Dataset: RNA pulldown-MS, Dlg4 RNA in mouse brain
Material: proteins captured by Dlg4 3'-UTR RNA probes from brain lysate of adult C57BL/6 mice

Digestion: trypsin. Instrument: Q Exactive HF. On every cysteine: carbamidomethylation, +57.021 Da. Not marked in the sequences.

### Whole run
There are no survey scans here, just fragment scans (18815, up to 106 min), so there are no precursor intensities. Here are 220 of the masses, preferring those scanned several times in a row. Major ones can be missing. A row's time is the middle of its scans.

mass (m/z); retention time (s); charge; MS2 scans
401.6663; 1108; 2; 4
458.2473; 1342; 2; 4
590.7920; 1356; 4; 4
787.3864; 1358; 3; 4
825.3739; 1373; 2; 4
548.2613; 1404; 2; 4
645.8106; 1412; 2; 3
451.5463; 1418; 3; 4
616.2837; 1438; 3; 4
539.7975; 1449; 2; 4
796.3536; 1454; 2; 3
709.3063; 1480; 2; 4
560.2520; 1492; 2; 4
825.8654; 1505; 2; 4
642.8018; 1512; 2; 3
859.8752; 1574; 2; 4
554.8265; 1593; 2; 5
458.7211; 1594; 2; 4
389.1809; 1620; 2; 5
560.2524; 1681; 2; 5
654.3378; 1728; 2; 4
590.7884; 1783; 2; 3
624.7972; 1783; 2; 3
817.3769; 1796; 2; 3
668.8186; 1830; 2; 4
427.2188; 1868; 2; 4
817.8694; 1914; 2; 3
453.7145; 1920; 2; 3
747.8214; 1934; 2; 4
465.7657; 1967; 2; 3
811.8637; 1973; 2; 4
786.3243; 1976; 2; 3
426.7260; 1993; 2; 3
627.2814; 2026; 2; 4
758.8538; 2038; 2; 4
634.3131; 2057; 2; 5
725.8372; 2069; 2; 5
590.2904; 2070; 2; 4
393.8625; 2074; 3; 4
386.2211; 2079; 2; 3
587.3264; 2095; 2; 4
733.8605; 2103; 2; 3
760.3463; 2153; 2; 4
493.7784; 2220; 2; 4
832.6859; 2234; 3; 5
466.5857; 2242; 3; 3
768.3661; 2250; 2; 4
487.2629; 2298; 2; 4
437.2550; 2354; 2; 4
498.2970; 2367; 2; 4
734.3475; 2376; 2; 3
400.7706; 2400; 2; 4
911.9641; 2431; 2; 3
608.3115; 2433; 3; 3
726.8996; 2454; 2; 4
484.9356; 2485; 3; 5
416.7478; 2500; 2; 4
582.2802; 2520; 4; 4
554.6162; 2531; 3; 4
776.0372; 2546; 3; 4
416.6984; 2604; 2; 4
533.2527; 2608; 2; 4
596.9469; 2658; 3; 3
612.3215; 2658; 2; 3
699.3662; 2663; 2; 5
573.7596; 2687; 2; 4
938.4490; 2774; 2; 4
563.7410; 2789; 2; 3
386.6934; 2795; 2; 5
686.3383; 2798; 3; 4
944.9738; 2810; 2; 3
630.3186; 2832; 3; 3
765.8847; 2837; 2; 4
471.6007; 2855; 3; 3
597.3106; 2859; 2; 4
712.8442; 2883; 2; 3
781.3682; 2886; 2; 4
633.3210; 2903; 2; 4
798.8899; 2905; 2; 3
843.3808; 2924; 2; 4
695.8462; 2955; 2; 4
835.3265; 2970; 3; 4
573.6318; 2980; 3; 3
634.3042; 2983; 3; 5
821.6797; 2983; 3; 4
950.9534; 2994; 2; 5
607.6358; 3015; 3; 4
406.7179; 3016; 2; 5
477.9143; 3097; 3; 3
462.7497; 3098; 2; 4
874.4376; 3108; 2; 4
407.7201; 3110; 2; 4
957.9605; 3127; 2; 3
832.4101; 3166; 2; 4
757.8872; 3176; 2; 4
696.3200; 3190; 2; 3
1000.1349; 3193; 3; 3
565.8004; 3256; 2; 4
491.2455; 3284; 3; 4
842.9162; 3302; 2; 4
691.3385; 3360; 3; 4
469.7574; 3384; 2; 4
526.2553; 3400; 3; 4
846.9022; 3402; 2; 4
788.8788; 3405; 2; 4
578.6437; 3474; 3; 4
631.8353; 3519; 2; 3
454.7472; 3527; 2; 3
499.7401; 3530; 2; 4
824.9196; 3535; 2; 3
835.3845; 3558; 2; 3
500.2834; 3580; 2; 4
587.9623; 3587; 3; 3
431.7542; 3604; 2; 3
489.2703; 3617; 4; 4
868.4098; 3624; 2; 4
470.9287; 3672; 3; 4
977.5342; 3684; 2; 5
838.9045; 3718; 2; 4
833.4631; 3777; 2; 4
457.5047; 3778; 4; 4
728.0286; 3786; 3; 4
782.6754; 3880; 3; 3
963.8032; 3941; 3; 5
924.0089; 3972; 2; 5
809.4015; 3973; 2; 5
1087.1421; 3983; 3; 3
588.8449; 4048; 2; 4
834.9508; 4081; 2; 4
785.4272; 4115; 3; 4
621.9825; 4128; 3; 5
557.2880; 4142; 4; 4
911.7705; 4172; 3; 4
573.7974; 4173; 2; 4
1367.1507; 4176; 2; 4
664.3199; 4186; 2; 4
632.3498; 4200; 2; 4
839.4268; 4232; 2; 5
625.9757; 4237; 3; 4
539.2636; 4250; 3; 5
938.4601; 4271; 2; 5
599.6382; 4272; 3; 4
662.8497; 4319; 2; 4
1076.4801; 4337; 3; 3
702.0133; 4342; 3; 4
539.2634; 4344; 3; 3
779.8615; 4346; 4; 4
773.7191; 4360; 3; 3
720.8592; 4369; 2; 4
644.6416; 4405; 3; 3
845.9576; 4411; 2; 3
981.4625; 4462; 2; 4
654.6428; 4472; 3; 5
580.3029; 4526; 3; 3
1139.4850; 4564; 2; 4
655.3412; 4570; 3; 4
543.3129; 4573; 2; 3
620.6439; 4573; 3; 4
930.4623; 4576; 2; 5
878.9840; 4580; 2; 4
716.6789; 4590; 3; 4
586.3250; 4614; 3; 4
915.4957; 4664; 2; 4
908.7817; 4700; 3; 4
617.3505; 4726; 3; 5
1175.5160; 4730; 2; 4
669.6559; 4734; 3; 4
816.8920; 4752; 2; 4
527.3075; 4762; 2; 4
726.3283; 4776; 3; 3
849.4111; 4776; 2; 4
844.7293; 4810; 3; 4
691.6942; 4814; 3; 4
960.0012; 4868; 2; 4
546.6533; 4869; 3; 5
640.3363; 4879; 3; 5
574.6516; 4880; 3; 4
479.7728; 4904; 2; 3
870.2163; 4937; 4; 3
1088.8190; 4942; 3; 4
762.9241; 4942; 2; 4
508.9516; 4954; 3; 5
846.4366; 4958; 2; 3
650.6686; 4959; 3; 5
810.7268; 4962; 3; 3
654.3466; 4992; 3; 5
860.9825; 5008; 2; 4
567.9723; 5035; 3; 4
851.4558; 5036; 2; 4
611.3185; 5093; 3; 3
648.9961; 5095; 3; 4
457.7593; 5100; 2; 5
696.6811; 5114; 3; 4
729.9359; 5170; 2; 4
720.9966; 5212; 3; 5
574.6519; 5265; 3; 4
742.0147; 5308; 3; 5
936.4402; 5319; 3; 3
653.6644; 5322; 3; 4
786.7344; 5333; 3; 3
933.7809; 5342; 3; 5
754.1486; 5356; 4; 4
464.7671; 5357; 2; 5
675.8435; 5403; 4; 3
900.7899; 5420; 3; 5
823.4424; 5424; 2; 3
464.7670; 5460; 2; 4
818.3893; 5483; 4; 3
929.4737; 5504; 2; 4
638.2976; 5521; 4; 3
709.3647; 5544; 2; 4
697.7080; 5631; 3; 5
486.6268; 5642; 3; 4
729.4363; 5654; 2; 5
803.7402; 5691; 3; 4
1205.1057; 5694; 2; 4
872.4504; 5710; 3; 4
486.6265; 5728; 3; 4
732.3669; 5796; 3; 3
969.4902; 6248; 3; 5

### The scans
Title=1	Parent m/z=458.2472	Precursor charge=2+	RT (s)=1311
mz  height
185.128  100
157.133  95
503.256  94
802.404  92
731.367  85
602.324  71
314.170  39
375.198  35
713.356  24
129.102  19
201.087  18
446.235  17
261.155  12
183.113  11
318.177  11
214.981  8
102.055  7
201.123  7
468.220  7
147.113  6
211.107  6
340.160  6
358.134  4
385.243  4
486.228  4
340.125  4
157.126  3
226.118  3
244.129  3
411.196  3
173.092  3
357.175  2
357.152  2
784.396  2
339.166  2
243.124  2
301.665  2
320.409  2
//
Interpretation: IAEVGAGGNK
How sure: confident
From: Transcriptional activator protein Pur-alpha (Pura, P42669)
Fragment ions: 147.11 y1, 261.16 y2, 318.18 y3, 375.20 y4, 446.24 y5, 503.26 y6, 602.32 y7, 301.67 y7^2, 731.37 y8, 802.40 y9, 185.13 b2, 314.17 b3, 129.10 y1-H2O, 244.13 y2-NH3, 486.23 y6-NH3, 713.36 y8-H2O, 784.40 y9-H2O, 157.13 a2, 173.09 internal AE-CO, 201.09 internal AE, 357.18 internal AEVG, 102.06 imm. E

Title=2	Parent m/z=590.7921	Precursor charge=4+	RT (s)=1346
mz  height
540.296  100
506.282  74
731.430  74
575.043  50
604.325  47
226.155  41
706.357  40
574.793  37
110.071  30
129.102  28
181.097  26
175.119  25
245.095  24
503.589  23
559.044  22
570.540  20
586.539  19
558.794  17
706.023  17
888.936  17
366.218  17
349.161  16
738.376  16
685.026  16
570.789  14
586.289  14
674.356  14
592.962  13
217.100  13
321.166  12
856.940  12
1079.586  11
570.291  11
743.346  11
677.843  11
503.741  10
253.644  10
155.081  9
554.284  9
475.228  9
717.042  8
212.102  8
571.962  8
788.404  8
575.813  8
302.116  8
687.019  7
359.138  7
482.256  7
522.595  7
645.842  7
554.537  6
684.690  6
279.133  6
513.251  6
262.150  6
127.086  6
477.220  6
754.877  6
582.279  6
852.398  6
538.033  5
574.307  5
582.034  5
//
Interpretation: M(ox)PGGPKPGGGPGM(ox)GAPGGHPKPPHR
How sure: confident
From: Splicing factor, proline- and glutamine-rich (Sfpq, Q8VIJ6)
Fragment ions: 175.12 y1, 506.28 y4, 253.64 y4^2, 731.43 y6, 366.22 y6^2, 1079.59 y10, 540.30 y10^2, 575.81 y11^2, 604.33 y12^2, 677.84 y13^2, 706.36 y14^2, 754.88 y15^2, 503.59 y15^3, 522.60 y16^3, 888.94 y19^2, 592.96 y19^3, 687.02 y22^3, 706.02 y23^3, 738.38 y24^3, 245.10 b2, 302.12 b3, 359.14 b4, 852.40 b10, 475.23 b11^2, 503.74 b12^2, 645.84 y13-CH4SO^2, 674.36 y14-CH4SO^2, 856.94 y19-CH4SO^2, 181.10 b2-CH4SO, 788.40 b10-CH4SO, 217.10 a2, 574.79 precursor-CH4SO^4, 586.29 precursor-H2O^4, 586.54 precursor-NH3^4, 127.09 internal PG-CO, 155.08 internal PG, 212.10 internal PGG, 226.16 internal PK, 349.16 internal PGGH, 574.31 internal PGGHPK, 110.07 imm. H, 575.04 precursor-CH4SO^4 M+1

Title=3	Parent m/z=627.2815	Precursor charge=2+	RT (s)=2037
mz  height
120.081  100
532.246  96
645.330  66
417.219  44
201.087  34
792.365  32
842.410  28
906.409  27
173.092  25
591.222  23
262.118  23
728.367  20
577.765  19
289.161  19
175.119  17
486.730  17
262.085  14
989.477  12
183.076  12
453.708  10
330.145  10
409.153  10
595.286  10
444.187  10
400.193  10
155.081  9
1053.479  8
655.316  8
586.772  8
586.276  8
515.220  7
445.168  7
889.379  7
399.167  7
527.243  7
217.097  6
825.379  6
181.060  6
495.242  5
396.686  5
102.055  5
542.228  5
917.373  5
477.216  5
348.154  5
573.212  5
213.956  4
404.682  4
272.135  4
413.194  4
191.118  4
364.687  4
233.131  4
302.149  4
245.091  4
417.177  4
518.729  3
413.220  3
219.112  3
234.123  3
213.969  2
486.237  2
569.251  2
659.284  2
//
Interpretation: EAFNM(ox)IDQNR
How sure: confident
From: Myosin regulatory light chain 12B (Myl12b, Q3THE2) (or a close relative)
Fragment ions: 175.12 y1, 289.16 y2, 417.22 y3, 532.25 y4, 645.33 y5, 792.37 y6, 396.69 y6^2, 906.41 y7, 453.71 y7^2, 1053.48 y8, 527.24 y8^2, 201.09 b2, 348.15 b3, 272.14 y2-NH3, 400.19 y3-NH3, 515.22 y4-NH3, 728.37 y6-CH4SO, 364.69 y6-CH4SO^2, 842.41 y7-CH4SO, 889.38 y7-NH3, 989.48 y8-CH4SO, 495.24 y8-CH4SO^2, 518.73 y8-NH3^2, 183.08 b2-H2O, 330.15 b3-H2O, 444.19 b4-H2O, 445.17 b4-NH3, 591.22 b5-H2O, 102.06 a1, 173.09 a2, 595.29 precursor-CH4SO^2, 191.12 internal AF-CO, 219.11 internal AF, 234.12 internal FN-CO, 262.09 internal NM(ox), 262.12 internal FN, 409.15 internal FNM(ox), 120.08 imm. F

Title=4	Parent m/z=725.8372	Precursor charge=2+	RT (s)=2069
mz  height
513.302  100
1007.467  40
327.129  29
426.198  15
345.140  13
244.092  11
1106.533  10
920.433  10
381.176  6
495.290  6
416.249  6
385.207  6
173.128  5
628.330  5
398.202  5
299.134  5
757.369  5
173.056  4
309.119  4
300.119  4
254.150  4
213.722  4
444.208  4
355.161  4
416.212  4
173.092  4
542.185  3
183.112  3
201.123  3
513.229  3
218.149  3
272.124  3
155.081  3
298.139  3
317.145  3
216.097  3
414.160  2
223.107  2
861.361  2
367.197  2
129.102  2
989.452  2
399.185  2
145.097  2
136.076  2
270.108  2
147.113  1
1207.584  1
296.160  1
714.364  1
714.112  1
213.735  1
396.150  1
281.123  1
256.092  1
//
Interpretation: GDATVSYEDPPTAK
How sure: confident
From: RNA-binding protein EWS (Ewsr1, Q61545)
Fragment ions: 147.11 y1, 218.15 y2, 416.25 y4, 513.30 y5, 628.33 y6, 757.37 y7, 920.43 y8, 1007.47 y9, 1106.53 y10, 1207.58 y11, 173.06 b2, 244.09 b3, 345.14 b4, 444.21 b5, 129.10 y1-H2O, 201.12 y2-NH3, 495.29 y5-H2O, 989.45 y9-H2O, 327.13 b4-H2O, 426.20 b5-H2O, 513.23 b6-H2O, 216.10 a3, 317.15 a4, 416.21 a5, 145.10 internal AT-CO, 155.08 internal AT-H2O, 173.09 internal AT, 296.16 internal PPT, 367.20 internal PPTA, 136.08 imm. Y

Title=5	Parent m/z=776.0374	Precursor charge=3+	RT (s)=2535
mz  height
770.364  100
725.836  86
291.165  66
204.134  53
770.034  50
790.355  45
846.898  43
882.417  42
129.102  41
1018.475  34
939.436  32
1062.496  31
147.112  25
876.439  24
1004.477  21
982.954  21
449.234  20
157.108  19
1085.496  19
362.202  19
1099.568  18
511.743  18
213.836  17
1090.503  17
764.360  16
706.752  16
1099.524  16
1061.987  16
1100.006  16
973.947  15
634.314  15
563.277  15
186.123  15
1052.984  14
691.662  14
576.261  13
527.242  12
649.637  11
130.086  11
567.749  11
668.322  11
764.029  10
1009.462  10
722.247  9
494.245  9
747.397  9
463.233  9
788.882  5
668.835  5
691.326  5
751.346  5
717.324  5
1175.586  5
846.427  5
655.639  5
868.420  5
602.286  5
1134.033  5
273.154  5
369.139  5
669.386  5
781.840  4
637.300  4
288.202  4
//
Interpretation: RHAEQERDELADEIANSASGK
How sure: confident
From: Myosin-10 (Myh10, Q61879)
Fragment ions: 147.11 y1, 204.13 y2, 291.17 y3, 362.20 y4, 449.23 y5, 563.28 y6, 634.31 y7, 747.40 y8, 876.44 y9, 1062.50 y11, 1175.59 y12, 1085.50 y20^2, 494.25 b4, 751.35 b6, 511.74 b8^2, 576.26 b9^2, 668.32 b11^2, 725.84 b12^2, 790.36 b13^2, 846.90 b14^2, 882.42 b15^2, 939.44 b16^2, 982.95 b17^2, 1018.48 b18^2, 1061.99 b19^2, 1090.50 b20^2, 129.10 y1-H2O, 130.09 y1-NH3, 186.12 y2-H2O, 273.15 y3-H2O, 567.75 b9-NH3^2, 717.32 b12-NH3^2, 781.84 b13-NH3^2, 973.95 b17-H2O^2, 1009.46 b18-H2O^2, 1052.98 b19-H2O^2, 770.03 precursor-H2O^3, 770.36 precursor-NH3^3

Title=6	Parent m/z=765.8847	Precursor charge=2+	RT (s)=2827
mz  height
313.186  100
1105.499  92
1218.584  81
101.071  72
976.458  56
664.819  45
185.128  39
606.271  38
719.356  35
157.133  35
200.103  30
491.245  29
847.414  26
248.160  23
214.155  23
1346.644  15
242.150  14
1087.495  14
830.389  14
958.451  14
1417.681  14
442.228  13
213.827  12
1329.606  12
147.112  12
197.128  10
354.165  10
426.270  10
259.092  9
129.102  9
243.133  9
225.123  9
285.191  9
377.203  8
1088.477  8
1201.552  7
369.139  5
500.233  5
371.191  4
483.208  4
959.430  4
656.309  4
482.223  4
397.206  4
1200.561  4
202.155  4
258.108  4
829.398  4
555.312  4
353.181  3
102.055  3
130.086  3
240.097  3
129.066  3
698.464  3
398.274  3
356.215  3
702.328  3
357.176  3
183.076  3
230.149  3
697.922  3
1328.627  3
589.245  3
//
Interpretation: IAQLEEQLDNETK
How sure: confident
From: Myosin-9 (Myh9, Q8VDD5)
Fragment ions: 147.11 y1, 248.16 y2, 377.20 y3, 491.25 y4, 606.27 y5, 719.36 y6, 847.41 y7, 976.46 y8, 1105.50 y9, 1218.58 y10, 1346.64 y11, 1417.68 y12, 185.13 b2, 313.19 b3, 426.27 b4, 555.31 b5, 129.10 y1-H2O, 130.09 y1-NH3, 230.15 y2-H2O, 589.25 y5-NH3, 702.33 y6-NH3, 829.40 y7-H2O, 830.39 y7-NH3, 958.45 y8-H2O, 959.43 y8-NH3, 1087.50 y9-H2O, 1088.48 y9-NH3, 1201.55 y10-NH3, 1328.63 y11-H2O, 1329.61 y11-NH3, 664.82 y11-H2O^2, 157.13 a2, 285.19 a3, 398.27 a4, 200.10 internal AQ, 214.16 internal QL-CO, 225.12 internal LE-H2O, 240.10 internal EQ-H2O, 242.15 internal QL, 243.13 internal LE, 258.11 internal EQ, 259.09 internal EE, 353.18 internal QLE-H2O, 357.18 internal QLD, 371.19 internal QLE, 442.23 internal AQLE, 500.23 internal QLEE, 101.07 imm. Q, 102.06 imm. E

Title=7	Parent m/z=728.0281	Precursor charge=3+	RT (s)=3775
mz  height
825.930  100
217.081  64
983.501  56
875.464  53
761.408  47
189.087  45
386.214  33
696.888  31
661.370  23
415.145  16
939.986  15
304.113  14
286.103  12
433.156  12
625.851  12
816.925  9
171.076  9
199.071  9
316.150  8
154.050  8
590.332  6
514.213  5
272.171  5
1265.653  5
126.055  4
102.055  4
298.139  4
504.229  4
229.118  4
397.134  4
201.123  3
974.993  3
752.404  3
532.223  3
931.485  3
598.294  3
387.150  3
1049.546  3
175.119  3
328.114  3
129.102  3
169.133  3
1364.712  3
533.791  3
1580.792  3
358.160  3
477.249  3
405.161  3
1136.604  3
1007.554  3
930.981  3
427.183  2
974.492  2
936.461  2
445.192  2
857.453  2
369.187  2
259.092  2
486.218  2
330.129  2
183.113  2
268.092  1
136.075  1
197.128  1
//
Interpretation: SESEVEEAAAIIAQRPDNPR
How sure: confident
From: Drebrin (Dbn1, Q9QXS6)
Fragment ions: 175.12 y1, 272.17 y2, 386.21 y3, 598.29 y5, 477.25 y8^2, 533.79 y9^2, 590.33 y10^2, 625.85 y11^2, 661.37 y12^2, 696.89 y13^2, 761.41 y14^2, 825.93 y15^2, 875.46 y16^2, 939.99 y17^2, 983.50 y18^2, 217.08 b2, 304.11 b3, 433.16 b4, 532.22 b5, 369.19 y3-NH3, 936.46 y8-NH3, 1049.55 y9-NH3, 752.40 y14-H2O^2, 816.93 y15-H2O^2, 930.98 y17-H2O^2, 974.49 y18-H2O^2, 974.99 y18-NH3^2, 199.07 b2-H2O, 286.10 b3-H2O, 415.15 b4-H2O, 514.21 b5-H2O, 189.09 a2, 405.16 a4, 504.23 a5, 201.12 internal EV-CO, 229.12 internal EV, 259.09 internal EE, 298.14 internal SEV-H2O, 316.15 internal SEV, 330.13 internal EEA, 358.16 internal EVE, 445.19 internal ESEV, 102.06 imm. E, 931.49 y17-H2O^2 M+1

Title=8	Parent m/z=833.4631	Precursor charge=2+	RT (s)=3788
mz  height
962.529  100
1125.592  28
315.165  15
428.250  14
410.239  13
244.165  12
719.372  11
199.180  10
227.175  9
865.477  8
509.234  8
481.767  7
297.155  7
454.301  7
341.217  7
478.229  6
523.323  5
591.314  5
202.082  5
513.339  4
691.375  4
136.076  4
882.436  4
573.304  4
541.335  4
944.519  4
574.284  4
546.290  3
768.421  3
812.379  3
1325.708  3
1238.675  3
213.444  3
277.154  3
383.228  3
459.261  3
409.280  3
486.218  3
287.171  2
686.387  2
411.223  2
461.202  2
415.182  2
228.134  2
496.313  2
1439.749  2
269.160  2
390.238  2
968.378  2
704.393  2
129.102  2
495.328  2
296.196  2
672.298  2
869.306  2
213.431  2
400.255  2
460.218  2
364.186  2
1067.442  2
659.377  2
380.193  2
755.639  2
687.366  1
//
Interpretation: LINSLYPPGQEPIPK
How sure: confident
From: Transgelin-3 (Tagln3, Q9R1Q8)
Fragment ions: 244.17 y2, 454.30 y4, 768.42 y7, 865.48 y8, 962.53 y9, 481.77 y9^2, 1125.59 y10, 1238.68 y11, 1325.71 y12, 1439.75 y13, 227.18 b2, 341.22 b3, 428.25 b4, 541.34 b5, 704.39 b6, 129.10 y1-H2O, 944.52 y9-H2O, 410.24 b4-H2O, 411.22 b4-NH3, 523.32 b5-H2O, 686.39 b6-H2O, 687.37 b6-NH3, 199.18 a2, 400.26 a4, 513.34 a5, 202.08 internal NS, 228.13 internal IN, 277.15 internal LY, 297.16 internal INS-H2O, 315.17 internal INS, 364.19 internal SLY, 380.19 internal PPGQ, 478.23 internal NSLY, 509.23 internal PPGQE, 136.08 imm. Y

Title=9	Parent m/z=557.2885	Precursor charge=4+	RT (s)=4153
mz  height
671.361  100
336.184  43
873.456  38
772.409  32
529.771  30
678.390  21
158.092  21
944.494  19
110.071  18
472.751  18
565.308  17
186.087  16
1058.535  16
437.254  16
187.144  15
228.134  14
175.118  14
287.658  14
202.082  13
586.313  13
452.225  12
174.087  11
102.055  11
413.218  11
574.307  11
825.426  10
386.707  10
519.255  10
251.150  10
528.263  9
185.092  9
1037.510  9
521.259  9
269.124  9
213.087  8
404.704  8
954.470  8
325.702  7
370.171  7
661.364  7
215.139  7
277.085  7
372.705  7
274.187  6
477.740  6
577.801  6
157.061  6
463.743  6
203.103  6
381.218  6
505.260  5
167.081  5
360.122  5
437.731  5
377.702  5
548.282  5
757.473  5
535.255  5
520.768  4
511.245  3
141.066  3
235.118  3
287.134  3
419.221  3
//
Interpretation: NSLHLLM(ox)ETLNATTPHYVR
How sure: confident
From: Unconventional myosin-Va (Myo5a, Q99104)
Fragment ions: 175.12 y1, 274.19 y2, 437.25 y3, 574.31 y4, 287.66 y4^2, 671.36 y5, 336.18 y5^2, 772.41 y6, 386.71 y6^2, 873.46 y7, 944.49 y8, 472.75 y8^2, 1058.54 y9, 529.77 y9^2, 586.31 y10^2, 202.08 b2, 452.23 b4, 565.31 b5, 678.39 b6, 825.43 b7, 413.22 b7^2, 954.47 b8, 477.74 b8^2, 528.26 b9^2, 158.09 y1-NH3, 377.70 y6-H2O^2, 463.74 y8-H2O^2, 520.77 y9-H2O^2, 521.26 y9-NH3^2, 577.80 y10-NH3^2, 548.28 b5-NH3, 661.36 b6-NH3, 404.70 b7-NH3^2, 1037.51 b9-H2O, 519.26 b9-H2O^2, 174.09 a2, 185.09 internal TT-H2O, 186.09 internal NA, 187.14 internal TL-CO, 203.10 internal TT, 215.14 internal TL, 228.13 internal LN, 235.12 internal PH, 251.15 internal LH, 269.12 internal NAT-H2O, 277.09 internal M(ox)E, 287.13 internal NAT, 102.06 imm. E, 110.07 imm. H

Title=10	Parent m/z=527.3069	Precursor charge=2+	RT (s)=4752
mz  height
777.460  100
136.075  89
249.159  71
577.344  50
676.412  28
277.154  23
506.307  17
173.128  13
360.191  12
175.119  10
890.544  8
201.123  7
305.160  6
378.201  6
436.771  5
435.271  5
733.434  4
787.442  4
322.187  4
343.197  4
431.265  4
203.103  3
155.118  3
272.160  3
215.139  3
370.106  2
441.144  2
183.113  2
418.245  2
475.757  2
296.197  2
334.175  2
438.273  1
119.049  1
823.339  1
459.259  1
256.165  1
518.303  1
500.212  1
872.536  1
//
Interpretation: YLTVAAIFR
How sure: confident
From: Tubulin beta-2A chain (Tubb2a, Q7TMM9) (or a close relative)
Fragment ions: 175.12 y1, 322.19 y2, 435.27 y3, 506.31 y4, 577.34 y5, 676.41 y6, 777.46 y7, 890.54 y8, 277.15 b2, 378.20 b3, 305.16 y2-NH3, 418.25 y3-NH3, 872.54 y8-H2O, 436.77 y8-H2O^2, 360.19 b3-H2O, 459.26 b4-H2O, 249.16 a2, 518.30 precursor-H2O^2, 173.13 internal TV-CO, 183.11 internal TV-H2O, 201.12 internal TV, 215.14 internal LT, 256.17 internal AAI, 272.16 internal TVA, 343.20 internal TVAA, 136.08 imm. Y

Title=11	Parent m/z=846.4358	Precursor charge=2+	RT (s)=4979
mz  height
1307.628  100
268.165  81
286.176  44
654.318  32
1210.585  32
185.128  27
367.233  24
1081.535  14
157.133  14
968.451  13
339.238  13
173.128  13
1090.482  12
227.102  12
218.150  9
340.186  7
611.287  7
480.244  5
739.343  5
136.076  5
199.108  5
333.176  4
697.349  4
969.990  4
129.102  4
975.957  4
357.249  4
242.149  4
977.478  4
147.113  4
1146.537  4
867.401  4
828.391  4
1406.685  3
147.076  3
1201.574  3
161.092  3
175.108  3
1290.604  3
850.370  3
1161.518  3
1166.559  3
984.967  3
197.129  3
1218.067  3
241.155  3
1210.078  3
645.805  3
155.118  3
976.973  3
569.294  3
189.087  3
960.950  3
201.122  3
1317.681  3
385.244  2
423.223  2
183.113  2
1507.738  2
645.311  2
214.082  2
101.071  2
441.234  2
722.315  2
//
Interpretation: ALTVPELTQQMFDAK
How sure: confident
From: Tubulin beta-4B chain (Tubb4b, P68372) (or a close relative)
Fragment ions: 147.11 y1, 218.15 y2, 333.18 y3, 480.24 y4, 611.29 y5, 739.34 y6, 867.40 y7, 968.45 y8, 1081.54 y9, 1210.59 y10, 1307.63 y11, 654.32 y11^2, 1406.69 y12, 1507.74 y13, 185.13 b2, 286.18 b3, 385.24 b4, 129.10 y1-H2O, 201.12 y2-NH3, 722.32 y6-NH3, 850.37 y7-NH3, 1290.60 y11-NH3, 645.31 y11-H2O^2, 645.81 y11-NH3^2, 268.17 b3-H2O, 367.23 b4-H2O, 157.13 a2, 357.25 a4, 197.13 internal VP, 199.11 internal PE-CO, 227.10 internal PE, 340.19 internal PEL, 441.23 internal PELT, 569.29 internal PELTQ, 697.35 internal PELTQQ, 101.07 imm. Q

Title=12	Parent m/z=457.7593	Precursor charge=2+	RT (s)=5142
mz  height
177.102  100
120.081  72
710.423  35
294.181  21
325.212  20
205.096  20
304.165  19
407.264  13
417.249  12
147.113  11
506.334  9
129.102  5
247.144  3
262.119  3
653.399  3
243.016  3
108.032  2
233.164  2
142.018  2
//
Interpretation: GFGFVLFK
How sure: confident
From: Heterogeneous nuclear ribonucleoprotein D0 (Hnrnpd, Q60668) (or a close relative)
Fragment ions: 147.11 y1, 294.18 y2, 407.26 y3, 506.33 y4, 653.40 y5, 710.42 y6, 205.10 b2, 262.12 b3, 129.10 y1-H2O, 177.10 a2, 247.14 internal FV, 304.17 internal GFV, 417.25 internal GFVL, 120.08 imm. F

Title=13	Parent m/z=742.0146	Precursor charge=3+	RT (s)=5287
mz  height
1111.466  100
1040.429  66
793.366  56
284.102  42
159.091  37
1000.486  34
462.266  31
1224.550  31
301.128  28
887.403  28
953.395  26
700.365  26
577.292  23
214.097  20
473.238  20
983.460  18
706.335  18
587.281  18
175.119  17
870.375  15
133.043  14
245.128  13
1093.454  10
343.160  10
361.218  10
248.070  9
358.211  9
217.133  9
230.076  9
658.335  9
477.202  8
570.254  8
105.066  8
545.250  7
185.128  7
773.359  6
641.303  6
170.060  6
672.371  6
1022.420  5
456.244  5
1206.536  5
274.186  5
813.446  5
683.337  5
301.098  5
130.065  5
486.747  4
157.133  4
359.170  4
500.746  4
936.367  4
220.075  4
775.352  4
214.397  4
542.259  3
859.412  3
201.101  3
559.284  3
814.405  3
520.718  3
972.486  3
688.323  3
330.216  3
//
Interpretation: WNPFIDNIIASCSEDTSVR
How sure: confident
From: Coronin-2B (Coro2b, Q8BH44)
Fragment ions: 175.12 y1, 274.19 y2, 361.22 y3, 462.27 y4, 577.29 y5, 706.34 y6, 793.37 y7, 953.40 y8, 477.20 y8^2, 1040.43 y9, 520.72 y9^2, 1111.47 y10, 1224.55 y11, 301.13 b2, 545.25 b4, 658.34 b5, 773.36 b6, 887.40 b7, 1000.49 b8, 559.28 y5-H2O, 688.32 y6-H2O, 775.35 y7-H2O, 936.37 y8-NH3, 1022.42 y9-H2O, 1093.45 y10-H2O, 1206.54 y11-H2O, 284.10 b2-NH3, 641.30 b5-NH3, 870.38 b7-NH3, 983.46 b8-NH3, 859.41 a7, 972.49 a8, 157.13 internal IA-CO, 185.13 internal IA, 217.13 internal PF-CO, 220.08 internal SC-CO, 230.08 internal DN, 245.13 internal PF, 248.07 internal SC, 343.16 internal IDN, 358.21 internal PFI, 359.17 internal NPF, 456.24 internal IDNI, 473.24 internal PFID, 587.28 internal PFIDN, 700.37 internal PFIDNI, 133.04 imm. C(cam), 159.09 imm. W

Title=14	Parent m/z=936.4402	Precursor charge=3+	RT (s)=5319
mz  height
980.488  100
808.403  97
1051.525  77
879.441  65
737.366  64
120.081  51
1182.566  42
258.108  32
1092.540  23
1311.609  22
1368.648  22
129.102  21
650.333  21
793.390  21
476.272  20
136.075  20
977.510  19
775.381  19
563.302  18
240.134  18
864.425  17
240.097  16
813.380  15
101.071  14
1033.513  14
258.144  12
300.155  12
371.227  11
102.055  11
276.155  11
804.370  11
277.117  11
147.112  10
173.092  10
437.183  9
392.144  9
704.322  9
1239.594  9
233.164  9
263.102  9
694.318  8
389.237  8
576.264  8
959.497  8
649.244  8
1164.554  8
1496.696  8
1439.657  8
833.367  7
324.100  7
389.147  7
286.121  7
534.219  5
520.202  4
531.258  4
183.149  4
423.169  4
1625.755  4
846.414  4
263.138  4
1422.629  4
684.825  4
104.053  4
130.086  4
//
Interpretation: EKLCYVALDFEQEMATAASSSSLEK
How sure: confident
From: Actin, cytoplasmic 2 (Actg1, P63260) (or a close relative)
Fragment ions: 147.11 y1, 276.16 y2, 389.24 y3, 476.27 y4, 563.30 y5, 650.33 y6, 737.37 y7, 808.40 y8, 879.44 y9, 980.49 y10, 1051.53 y11, 1182.57 y12, 1311.61 y13, 1439.66 y14, 258.14 b2, 371.23 b3, 531.26 b4, 694.32 b5, 793.39 b6, 864.43 b7, 977.51 b8, 1092.54 b9, 1239.59 b10, 1368.65 b11, 684.83 b11^2, 1496.70 b12, 1625.76 b13, 813.38 b13^2, 129.10 y1-H2O, 130.09 y1-NH3, 1033.51 y11-H2O, 1164.55 y12-H2O, 1422.63 y14-NH3, 240.13 b2-H2O, 775.38 b6-H2O, 846.41 b7-H2O, 959.50 b8-H2O, 804.37 b13-H2O^2, 102.06 a1, 173.09 internal AT, 240.10 internal EQ-H2O, 258.11 internal EQ, 263.10 internal DF, 263.14 internal YV, 277.12 internal FE, 300.16 internal ALD, 324.10 internal CY, 389.15 internal QEM, 392.14 internal DFE, 423.17 internal CYV, 437.18 internal LCY, 520.20 internal DFEQ, 534.22 internal FEQE, 101.07 imm. Q, 104.05 imm. M, 120.08 imm. F, 136.08 imm. Y

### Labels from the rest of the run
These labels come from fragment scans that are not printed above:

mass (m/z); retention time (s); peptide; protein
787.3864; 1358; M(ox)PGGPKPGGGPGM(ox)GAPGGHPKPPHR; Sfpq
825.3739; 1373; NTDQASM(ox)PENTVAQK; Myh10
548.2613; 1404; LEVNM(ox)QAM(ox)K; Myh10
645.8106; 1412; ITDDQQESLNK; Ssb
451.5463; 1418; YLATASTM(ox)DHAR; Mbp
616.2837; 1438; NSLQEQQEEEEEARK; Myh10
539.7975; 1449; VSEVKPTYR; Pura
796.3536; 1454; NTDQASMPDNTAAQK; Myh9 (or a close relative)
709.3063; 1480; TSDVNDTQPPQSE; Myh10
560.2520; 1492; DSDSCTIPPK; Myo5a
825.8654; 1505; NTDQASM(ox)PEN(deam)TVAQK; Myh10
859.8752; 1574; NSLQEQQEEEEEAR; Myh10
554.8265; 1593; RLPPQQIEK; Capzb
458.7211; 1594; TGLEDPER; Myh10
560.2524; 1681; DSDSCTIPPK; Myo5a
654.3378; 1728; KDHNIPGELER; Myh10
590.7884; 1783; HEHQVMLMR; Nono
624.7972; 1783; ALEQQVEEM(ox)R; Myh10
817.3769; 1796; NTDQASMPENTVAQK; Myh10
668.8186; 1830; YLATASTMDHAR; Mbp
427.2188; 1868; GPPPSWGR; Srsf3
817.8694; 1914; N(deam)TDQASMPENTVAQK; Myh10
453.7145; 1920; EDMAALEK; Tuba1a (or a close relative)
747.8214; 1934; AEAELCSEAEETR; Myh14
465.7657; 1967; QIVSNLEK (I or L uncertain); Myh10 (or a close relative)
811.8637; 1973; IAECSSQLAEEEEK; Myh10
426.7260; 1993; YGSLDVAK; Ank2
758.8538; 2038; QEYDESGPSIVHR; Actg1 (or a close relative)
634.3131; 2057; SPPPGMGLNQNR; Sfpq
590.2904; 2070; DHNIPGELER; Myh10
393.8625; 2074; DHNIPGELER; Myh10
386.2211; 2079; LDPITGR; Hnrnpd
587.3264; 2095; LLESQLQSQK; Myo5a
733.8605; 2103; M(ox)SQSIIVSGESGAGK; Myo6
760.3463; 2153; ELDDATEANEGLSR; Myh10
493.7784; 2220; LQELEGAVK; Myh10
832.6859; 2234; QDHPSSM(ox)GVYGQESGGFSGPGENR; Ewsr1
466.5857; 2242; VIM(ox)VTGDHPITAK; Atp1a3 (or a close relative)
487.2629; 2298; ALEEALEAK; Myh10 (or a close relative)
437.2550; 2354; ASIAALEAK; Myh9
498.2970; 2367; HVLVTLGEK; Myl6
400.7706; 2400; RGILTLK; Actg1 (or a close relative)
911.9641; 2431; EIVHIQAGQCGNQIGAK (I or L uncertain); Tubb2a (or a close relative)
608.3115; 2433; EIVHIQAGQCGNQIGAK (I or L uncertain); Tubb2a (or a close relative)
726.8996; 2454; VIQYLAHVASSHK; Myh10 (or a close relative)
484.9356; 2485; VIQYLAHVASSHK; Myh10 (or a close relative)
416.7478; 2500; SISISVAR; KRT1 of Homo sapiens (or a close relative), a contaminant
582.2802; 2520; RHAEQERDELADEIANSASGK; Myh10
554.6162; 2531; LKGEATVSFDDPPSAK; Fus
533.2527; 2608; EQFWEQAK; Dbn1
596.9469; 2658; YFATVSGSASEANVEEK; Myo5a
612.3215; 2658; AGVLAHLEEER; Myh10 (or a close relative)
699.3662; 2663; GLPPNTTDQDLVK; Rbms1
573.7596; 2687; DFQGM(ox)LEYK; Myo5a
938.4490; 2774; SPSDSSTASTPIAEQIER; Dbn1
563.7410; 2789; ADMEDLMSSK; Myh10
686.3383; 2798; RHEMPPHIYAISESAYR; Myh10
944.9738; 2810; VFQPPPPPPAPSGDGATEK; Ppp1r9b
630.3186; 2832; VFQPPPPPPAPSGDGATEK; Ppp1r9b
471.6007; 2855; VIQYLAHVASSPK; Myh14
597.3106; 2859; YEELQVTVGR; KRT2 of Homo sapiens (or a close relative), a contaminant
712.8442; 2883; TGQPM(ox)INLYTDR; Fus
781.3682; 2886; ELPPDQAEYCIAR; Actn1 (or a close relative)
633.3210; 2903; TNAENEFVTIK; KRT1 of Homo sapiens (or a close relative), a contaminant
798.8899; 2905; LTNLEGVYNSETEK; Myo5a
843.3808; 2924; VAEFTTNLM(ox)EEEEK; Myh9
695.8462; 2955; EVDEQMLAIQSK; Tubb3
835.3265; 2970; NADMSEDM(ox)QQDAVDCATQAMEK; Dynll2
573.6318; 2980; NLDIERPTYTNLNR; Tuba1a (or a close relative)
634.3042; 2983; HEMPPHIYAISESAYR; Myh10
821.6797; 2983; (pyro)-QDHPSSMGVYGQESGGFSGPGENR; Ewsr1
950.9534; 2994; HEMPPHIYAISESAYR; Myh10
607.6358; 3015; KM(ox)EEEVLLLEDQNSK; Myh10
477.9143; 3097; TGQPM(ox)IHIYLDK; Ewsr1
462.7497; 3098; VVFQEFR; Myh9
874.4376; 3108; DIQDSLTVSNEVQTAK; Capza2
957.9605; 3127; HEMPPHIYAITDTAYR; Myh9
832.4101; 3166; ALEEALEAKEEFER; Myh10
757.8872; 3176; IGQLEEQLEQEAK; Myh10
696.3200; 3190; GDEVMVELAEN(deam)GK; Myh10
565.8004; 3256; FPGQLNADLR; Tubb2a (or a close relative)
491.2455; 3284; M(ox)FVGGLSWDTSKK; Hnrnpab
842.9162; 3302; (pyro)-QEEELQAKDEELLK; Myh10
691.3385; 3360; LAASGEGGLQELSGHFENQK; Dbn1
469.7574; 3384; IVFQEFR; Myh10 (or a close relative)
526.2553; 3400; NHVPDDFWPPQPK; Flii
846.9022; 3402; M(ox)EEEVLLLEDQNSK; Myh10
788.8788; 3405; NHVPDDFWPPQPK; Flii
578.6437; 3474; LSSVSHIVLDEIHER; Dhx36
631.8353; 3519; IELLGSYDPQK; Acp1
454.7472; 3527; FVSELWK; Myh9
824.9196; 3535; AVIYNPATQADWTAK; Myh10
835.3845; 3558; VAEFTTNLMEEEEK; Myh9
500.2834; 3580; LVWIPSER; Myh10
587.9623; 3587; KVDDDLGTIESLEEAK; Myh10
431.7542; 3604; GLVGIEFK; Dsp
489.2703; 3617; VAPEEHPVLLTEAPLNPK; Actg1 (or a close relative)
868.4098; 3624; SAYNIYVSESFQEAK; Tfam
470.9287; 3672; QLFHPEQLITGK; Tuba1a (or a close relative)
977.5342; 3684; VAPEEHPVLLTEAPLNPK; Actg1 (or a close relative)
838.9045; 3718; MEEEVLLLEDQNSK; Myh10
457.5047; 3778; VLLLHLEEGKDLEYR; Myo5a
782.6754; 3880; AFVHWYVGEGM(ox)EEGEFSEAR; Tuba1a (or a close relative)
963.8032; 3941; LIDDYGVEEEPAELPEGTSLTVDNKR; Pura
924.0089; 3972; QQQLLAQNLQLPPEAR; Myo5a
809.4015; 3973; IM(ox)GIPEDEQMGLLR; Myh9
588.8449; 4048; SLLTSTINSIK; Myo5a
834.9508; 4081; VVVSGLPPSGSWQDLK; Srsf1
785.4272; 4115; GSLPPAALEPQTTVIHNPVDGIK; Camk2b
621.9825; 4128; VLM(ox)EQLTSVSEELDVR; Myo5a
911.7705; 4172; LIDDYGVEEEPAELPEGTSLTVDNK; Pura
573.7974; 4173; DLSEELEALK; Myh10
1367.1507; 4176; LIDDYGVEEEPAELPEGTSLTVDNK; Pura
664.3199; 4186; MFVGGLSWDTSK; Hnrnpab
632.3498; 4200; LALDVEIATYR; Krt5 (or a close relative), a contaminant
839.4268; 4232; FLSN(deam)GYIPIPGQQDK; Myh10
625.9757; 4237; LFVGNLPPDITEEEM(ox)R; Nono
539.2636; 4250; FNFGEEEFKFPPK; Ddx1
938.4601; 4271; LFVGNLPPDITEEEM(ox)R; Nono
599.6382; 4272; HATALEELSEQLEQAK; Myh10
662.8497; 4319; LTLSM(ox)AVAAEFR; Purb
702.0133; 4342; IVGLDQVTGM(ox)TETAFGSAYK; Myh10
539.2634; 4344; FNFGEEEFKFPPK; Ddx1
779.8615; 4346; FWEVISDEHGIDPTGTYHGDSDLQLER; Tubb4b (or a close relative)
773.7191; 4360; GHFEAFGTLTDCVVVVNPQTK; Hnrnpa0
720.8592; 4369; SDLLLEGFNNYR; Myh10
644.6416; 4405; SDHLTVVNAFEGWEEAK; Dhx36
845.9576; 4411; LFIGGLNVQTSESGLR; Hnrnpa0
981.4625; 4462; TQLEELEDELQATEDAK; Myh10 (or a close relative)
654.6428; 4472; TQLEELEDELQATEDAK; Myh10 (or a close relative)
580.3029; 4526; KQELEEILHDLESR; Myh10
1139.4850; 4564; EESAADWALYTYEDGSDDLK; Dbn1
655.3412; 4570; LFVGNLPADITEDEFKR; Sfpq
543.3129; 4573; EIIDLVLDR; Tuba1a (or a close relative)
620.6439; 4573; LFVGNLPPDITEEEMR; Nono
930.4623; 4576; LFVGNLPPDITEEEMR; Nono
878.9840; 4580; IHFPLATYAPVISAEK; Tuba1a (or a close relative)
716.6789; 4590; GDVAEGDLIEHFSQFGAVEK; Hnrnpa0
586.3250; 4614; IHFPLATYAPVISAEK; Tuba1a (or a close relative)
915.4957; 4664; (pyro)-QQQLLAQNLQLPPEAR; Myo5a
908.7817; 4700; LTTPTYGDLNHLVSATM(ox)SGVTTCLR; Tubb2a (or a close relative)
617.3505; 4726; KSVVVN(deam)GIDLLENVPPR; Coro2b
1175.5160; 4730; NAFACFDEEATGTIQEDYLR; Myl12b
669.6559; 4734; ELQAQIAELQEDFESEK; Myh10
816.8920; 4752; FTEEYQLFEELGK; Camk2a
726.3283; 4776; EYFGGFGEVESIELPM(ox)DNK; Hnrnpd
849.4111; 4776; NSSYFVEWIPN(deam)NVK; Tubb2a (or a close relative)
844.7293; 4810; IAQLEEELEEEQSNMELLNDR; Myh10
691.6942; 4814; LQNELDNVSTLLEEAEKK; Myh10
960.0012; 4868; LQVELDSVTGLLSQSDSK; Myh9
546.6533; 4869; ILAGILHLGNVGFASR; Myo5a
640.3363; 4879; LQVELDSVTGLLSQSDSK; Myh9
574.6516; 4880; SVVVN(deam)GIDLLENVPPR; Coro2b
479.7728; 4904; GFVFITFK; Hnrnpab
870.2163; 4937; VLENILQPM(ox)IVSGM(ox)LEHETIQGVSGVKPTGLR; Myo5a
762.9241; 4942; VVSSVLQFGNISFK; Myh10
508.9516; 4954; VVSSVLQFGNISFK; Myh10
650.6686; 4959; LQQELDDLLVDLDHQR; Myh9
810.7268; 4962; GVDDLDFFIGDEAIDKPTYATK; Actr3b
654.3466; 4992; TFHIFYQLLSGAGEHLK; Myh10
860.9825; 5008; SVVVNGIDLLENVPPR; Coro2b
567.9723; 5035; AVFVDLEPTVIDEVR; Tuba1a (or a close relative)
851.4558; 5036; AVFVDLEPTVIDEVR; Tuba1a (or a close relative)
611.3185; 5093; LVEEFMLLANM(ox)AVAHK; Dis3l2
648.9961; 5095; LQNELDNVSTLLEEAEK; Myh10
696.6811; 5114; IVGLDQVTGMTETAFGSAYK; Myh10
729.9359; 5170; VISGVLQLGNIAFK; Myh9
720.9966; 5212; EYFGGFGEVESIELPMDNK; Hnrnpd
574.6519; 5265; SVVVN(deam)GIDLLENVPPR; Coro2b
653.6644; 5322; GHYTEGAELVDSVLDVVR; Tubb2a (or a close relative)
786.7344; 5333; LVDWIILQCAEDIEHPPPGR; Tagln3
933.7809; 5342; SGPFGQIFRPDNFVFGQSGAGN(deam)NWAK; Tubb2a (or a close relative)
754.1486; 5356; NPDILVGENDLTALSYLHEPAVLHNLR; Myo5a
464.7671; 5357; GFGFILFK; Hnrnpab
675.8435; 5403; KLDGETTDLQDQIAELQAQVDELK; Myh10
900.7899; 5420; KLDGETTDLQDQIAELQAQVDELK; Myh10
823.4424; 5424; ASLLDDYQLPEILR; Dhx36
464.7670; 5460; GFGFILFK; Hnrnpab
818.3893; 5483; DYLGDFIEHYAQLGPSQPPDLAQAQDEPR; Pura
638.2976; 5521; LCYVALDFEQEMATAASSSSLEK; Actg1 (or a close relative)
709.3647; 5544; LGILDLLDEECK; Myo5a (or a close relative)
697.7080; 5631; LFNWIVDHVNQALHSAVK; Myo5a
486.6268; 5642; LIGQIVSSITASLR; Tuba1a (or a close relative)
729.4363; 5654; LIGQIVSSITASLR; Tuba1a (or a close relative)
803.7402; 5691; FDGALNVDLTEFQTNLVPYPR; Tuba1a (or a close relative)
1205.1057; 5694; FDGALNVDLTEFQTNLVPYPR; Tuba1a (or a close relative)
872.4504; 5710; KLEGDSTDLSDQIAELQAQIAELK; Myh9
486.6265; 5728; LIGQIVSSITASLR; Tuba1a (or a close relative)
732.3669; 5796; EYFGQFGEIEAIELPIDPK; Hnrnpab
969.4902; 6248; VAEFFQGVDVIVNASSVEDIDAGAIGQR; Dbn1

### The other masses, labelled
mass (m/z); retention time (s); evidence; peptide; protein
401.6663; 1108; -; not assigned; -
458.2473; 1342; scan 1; IAEVGAGGNK; Pura
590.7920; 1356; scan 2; M(ox)PGGPKPGGGPGM(ox)GAPGGHPKPPHR; Sfpq
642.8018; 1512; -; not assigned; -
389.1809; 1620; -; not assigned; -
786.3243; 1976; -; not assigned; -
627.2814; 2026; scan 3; EAFNM(ox)IDQNR; Myl12b (or a close relative)
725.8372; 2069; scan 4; GDATVSYEDPPTAK; Ewsr1
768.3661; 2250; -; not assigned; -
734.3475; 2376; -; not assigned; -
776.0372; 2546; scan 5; RHAEQERDELADEIANSASGK; Myh10
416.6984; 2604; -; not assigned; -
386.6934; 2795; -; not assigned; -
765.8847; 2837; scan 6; IAQLEEQLDNETK; Myh9
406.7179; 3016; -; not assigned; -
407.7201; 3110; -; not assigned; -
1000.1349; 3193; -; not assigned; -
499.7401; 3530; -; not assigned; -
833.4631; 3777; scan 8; LINSLYPPGQEPIPK; Tagln3
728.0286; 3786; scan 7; SESEVEEAAAIIAQRPDNPR; Dbn1
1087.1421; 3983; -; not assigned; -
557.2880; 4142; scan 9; NSLHLLM(ox)ETLNATTPHYVR; Myo5a
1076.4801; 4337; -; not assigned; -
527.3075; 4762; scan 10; YLTVAAIFR; Tubb2a (or a close relative)
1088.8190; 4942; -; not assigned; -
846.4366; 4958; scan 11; ALTVPELTQQMFDAK; Tubb4b (or a close relative)
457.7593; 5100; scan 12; GFGFVLFK; Hnrnpd (or a close relative)
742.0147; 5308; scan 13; WNPFIDNIIASCSEDTSVR; Coro2b
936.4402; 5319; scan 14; EKLCYVALDFEQEMATAASSSSLEK; Actg1 (or a close relative)
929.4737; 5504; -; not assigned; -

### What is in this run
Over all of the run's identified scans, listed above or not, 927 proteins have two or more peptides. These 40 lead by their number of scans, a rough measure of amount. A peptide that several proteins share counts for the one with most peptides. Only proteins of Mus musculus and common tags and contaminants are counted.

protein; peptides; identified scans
Actin, cytoplasmic 2 (Actg1, P63260) (or a close relative); 43; 1359
Myosin-10 (Myh10, Q61879); 187; 1052
Unconventional myosin-Va (Myo5a, Q99104); 141; 553
Myosin-9 (Myh9, Q8VDD5); 137; 534
Unconventional myosin-XVIIIa (Myo18a, Q9JMH9); 114; 267
Spectrin alpha chain, non-erythrocytic 1 (Sptan1, P16546); 147; 257
Myosin-14 (Myh14, Q6URW6); 103; 241
Spectrin beta chain, non-erythrocytic 1 (Sptbn1, Q62261); 123; 238
Transcriptional activator protein Pur-alpha (Pura, P42669); 24; 210
Splicing factor, proline- and glutamine-rich (Sfpq, Q8VIJ6); 35; 178
Tubulin alpha-1A chain (Tuba1a, P68369) (or a close relative); 27; 171
Myosin-11 (Myh11, O08638); 87; 170
Tubulin beta-2A chain (Tubb2a, Q7TMM9); 27; 158
Trypsin (P00761, Sus scrofa), a common contaminant; 6; 152
Non-POU domain-containing octamer-binding protein (Nono, Q99K48); 28; 148
Ankyrin-2 (Ank2, Q8C8R3); 105; 143
ATP-dependent DNA/RNA helicase DHX36 (Dhx36, Q8VHK9); 46; 142
Drebrin (Dbn1, Q9QXS6); 39; 125
DIS3-like exonuclease 2 (Dis3l2, Q8CI75); 54; 124
Coronin-2B (Coro2b, Q8BH44); 32; 111
Heterogeneous nuclear ribonucleoprotein A/B (Hnrnpab, Q99020); 25; 111
Unconventional myosin-VI (Myo6, Q64331); 62; 110
ATP-dependent RNA helicase DDX1 (Ddx1, Q91VR5); 42; 109
Heterogeneous nuclear ribonucleoprotein U-like protein 1 (Hnrnpul1, Q8VDM6); 38; 108
Protein flightless-1 homolog (Flii, Q9JJ28); 51; 100
Plectin (Plec, Q9QXS1); 92; 97
Alpha-actinin-1 (Actn1, Q7TPR4); 46; 84
RNA-binding protein EWS (Ewsr1, Q61545); 12; 84
Clathrin heavy chain 1 (Cltc, Q68FD5); 56; 83
Neurabin-2 (Ppp1r9b, Q6R891); 36; 82
Cytoplasmic dynein 1 heavy chain 1 (Dync1h1, Q9JHU4); 76; 81
Acetyl-CoA carboxylase 1 (Acaca, Q5SWU9); 68; 80
Myosin regulatory light chain 12B (Myl12b, Q3THE2); 11; 76
Leucine-rich PPR motif-containing protein, mitochondrial (Lrpprc, Q6PB66); 55; 75
Pyruvate carboxylase, mitochondrial (Pc, Q05920); 43; 72
Transcriptional regulator protein Pur-beta (Purb, O35295); 18; 72
Sodium/potassium-transporting ATPase subunit alpha-3 (Atp1a3, Q6PIC6); 41; 70
Microtubule-associated protein 2 (Map2, P20357); 51; 66
Myelin basic protein (Mbp, P04370); 9; 66
Vesicle-fusing ATPase (Nsf, P46460); 36; 60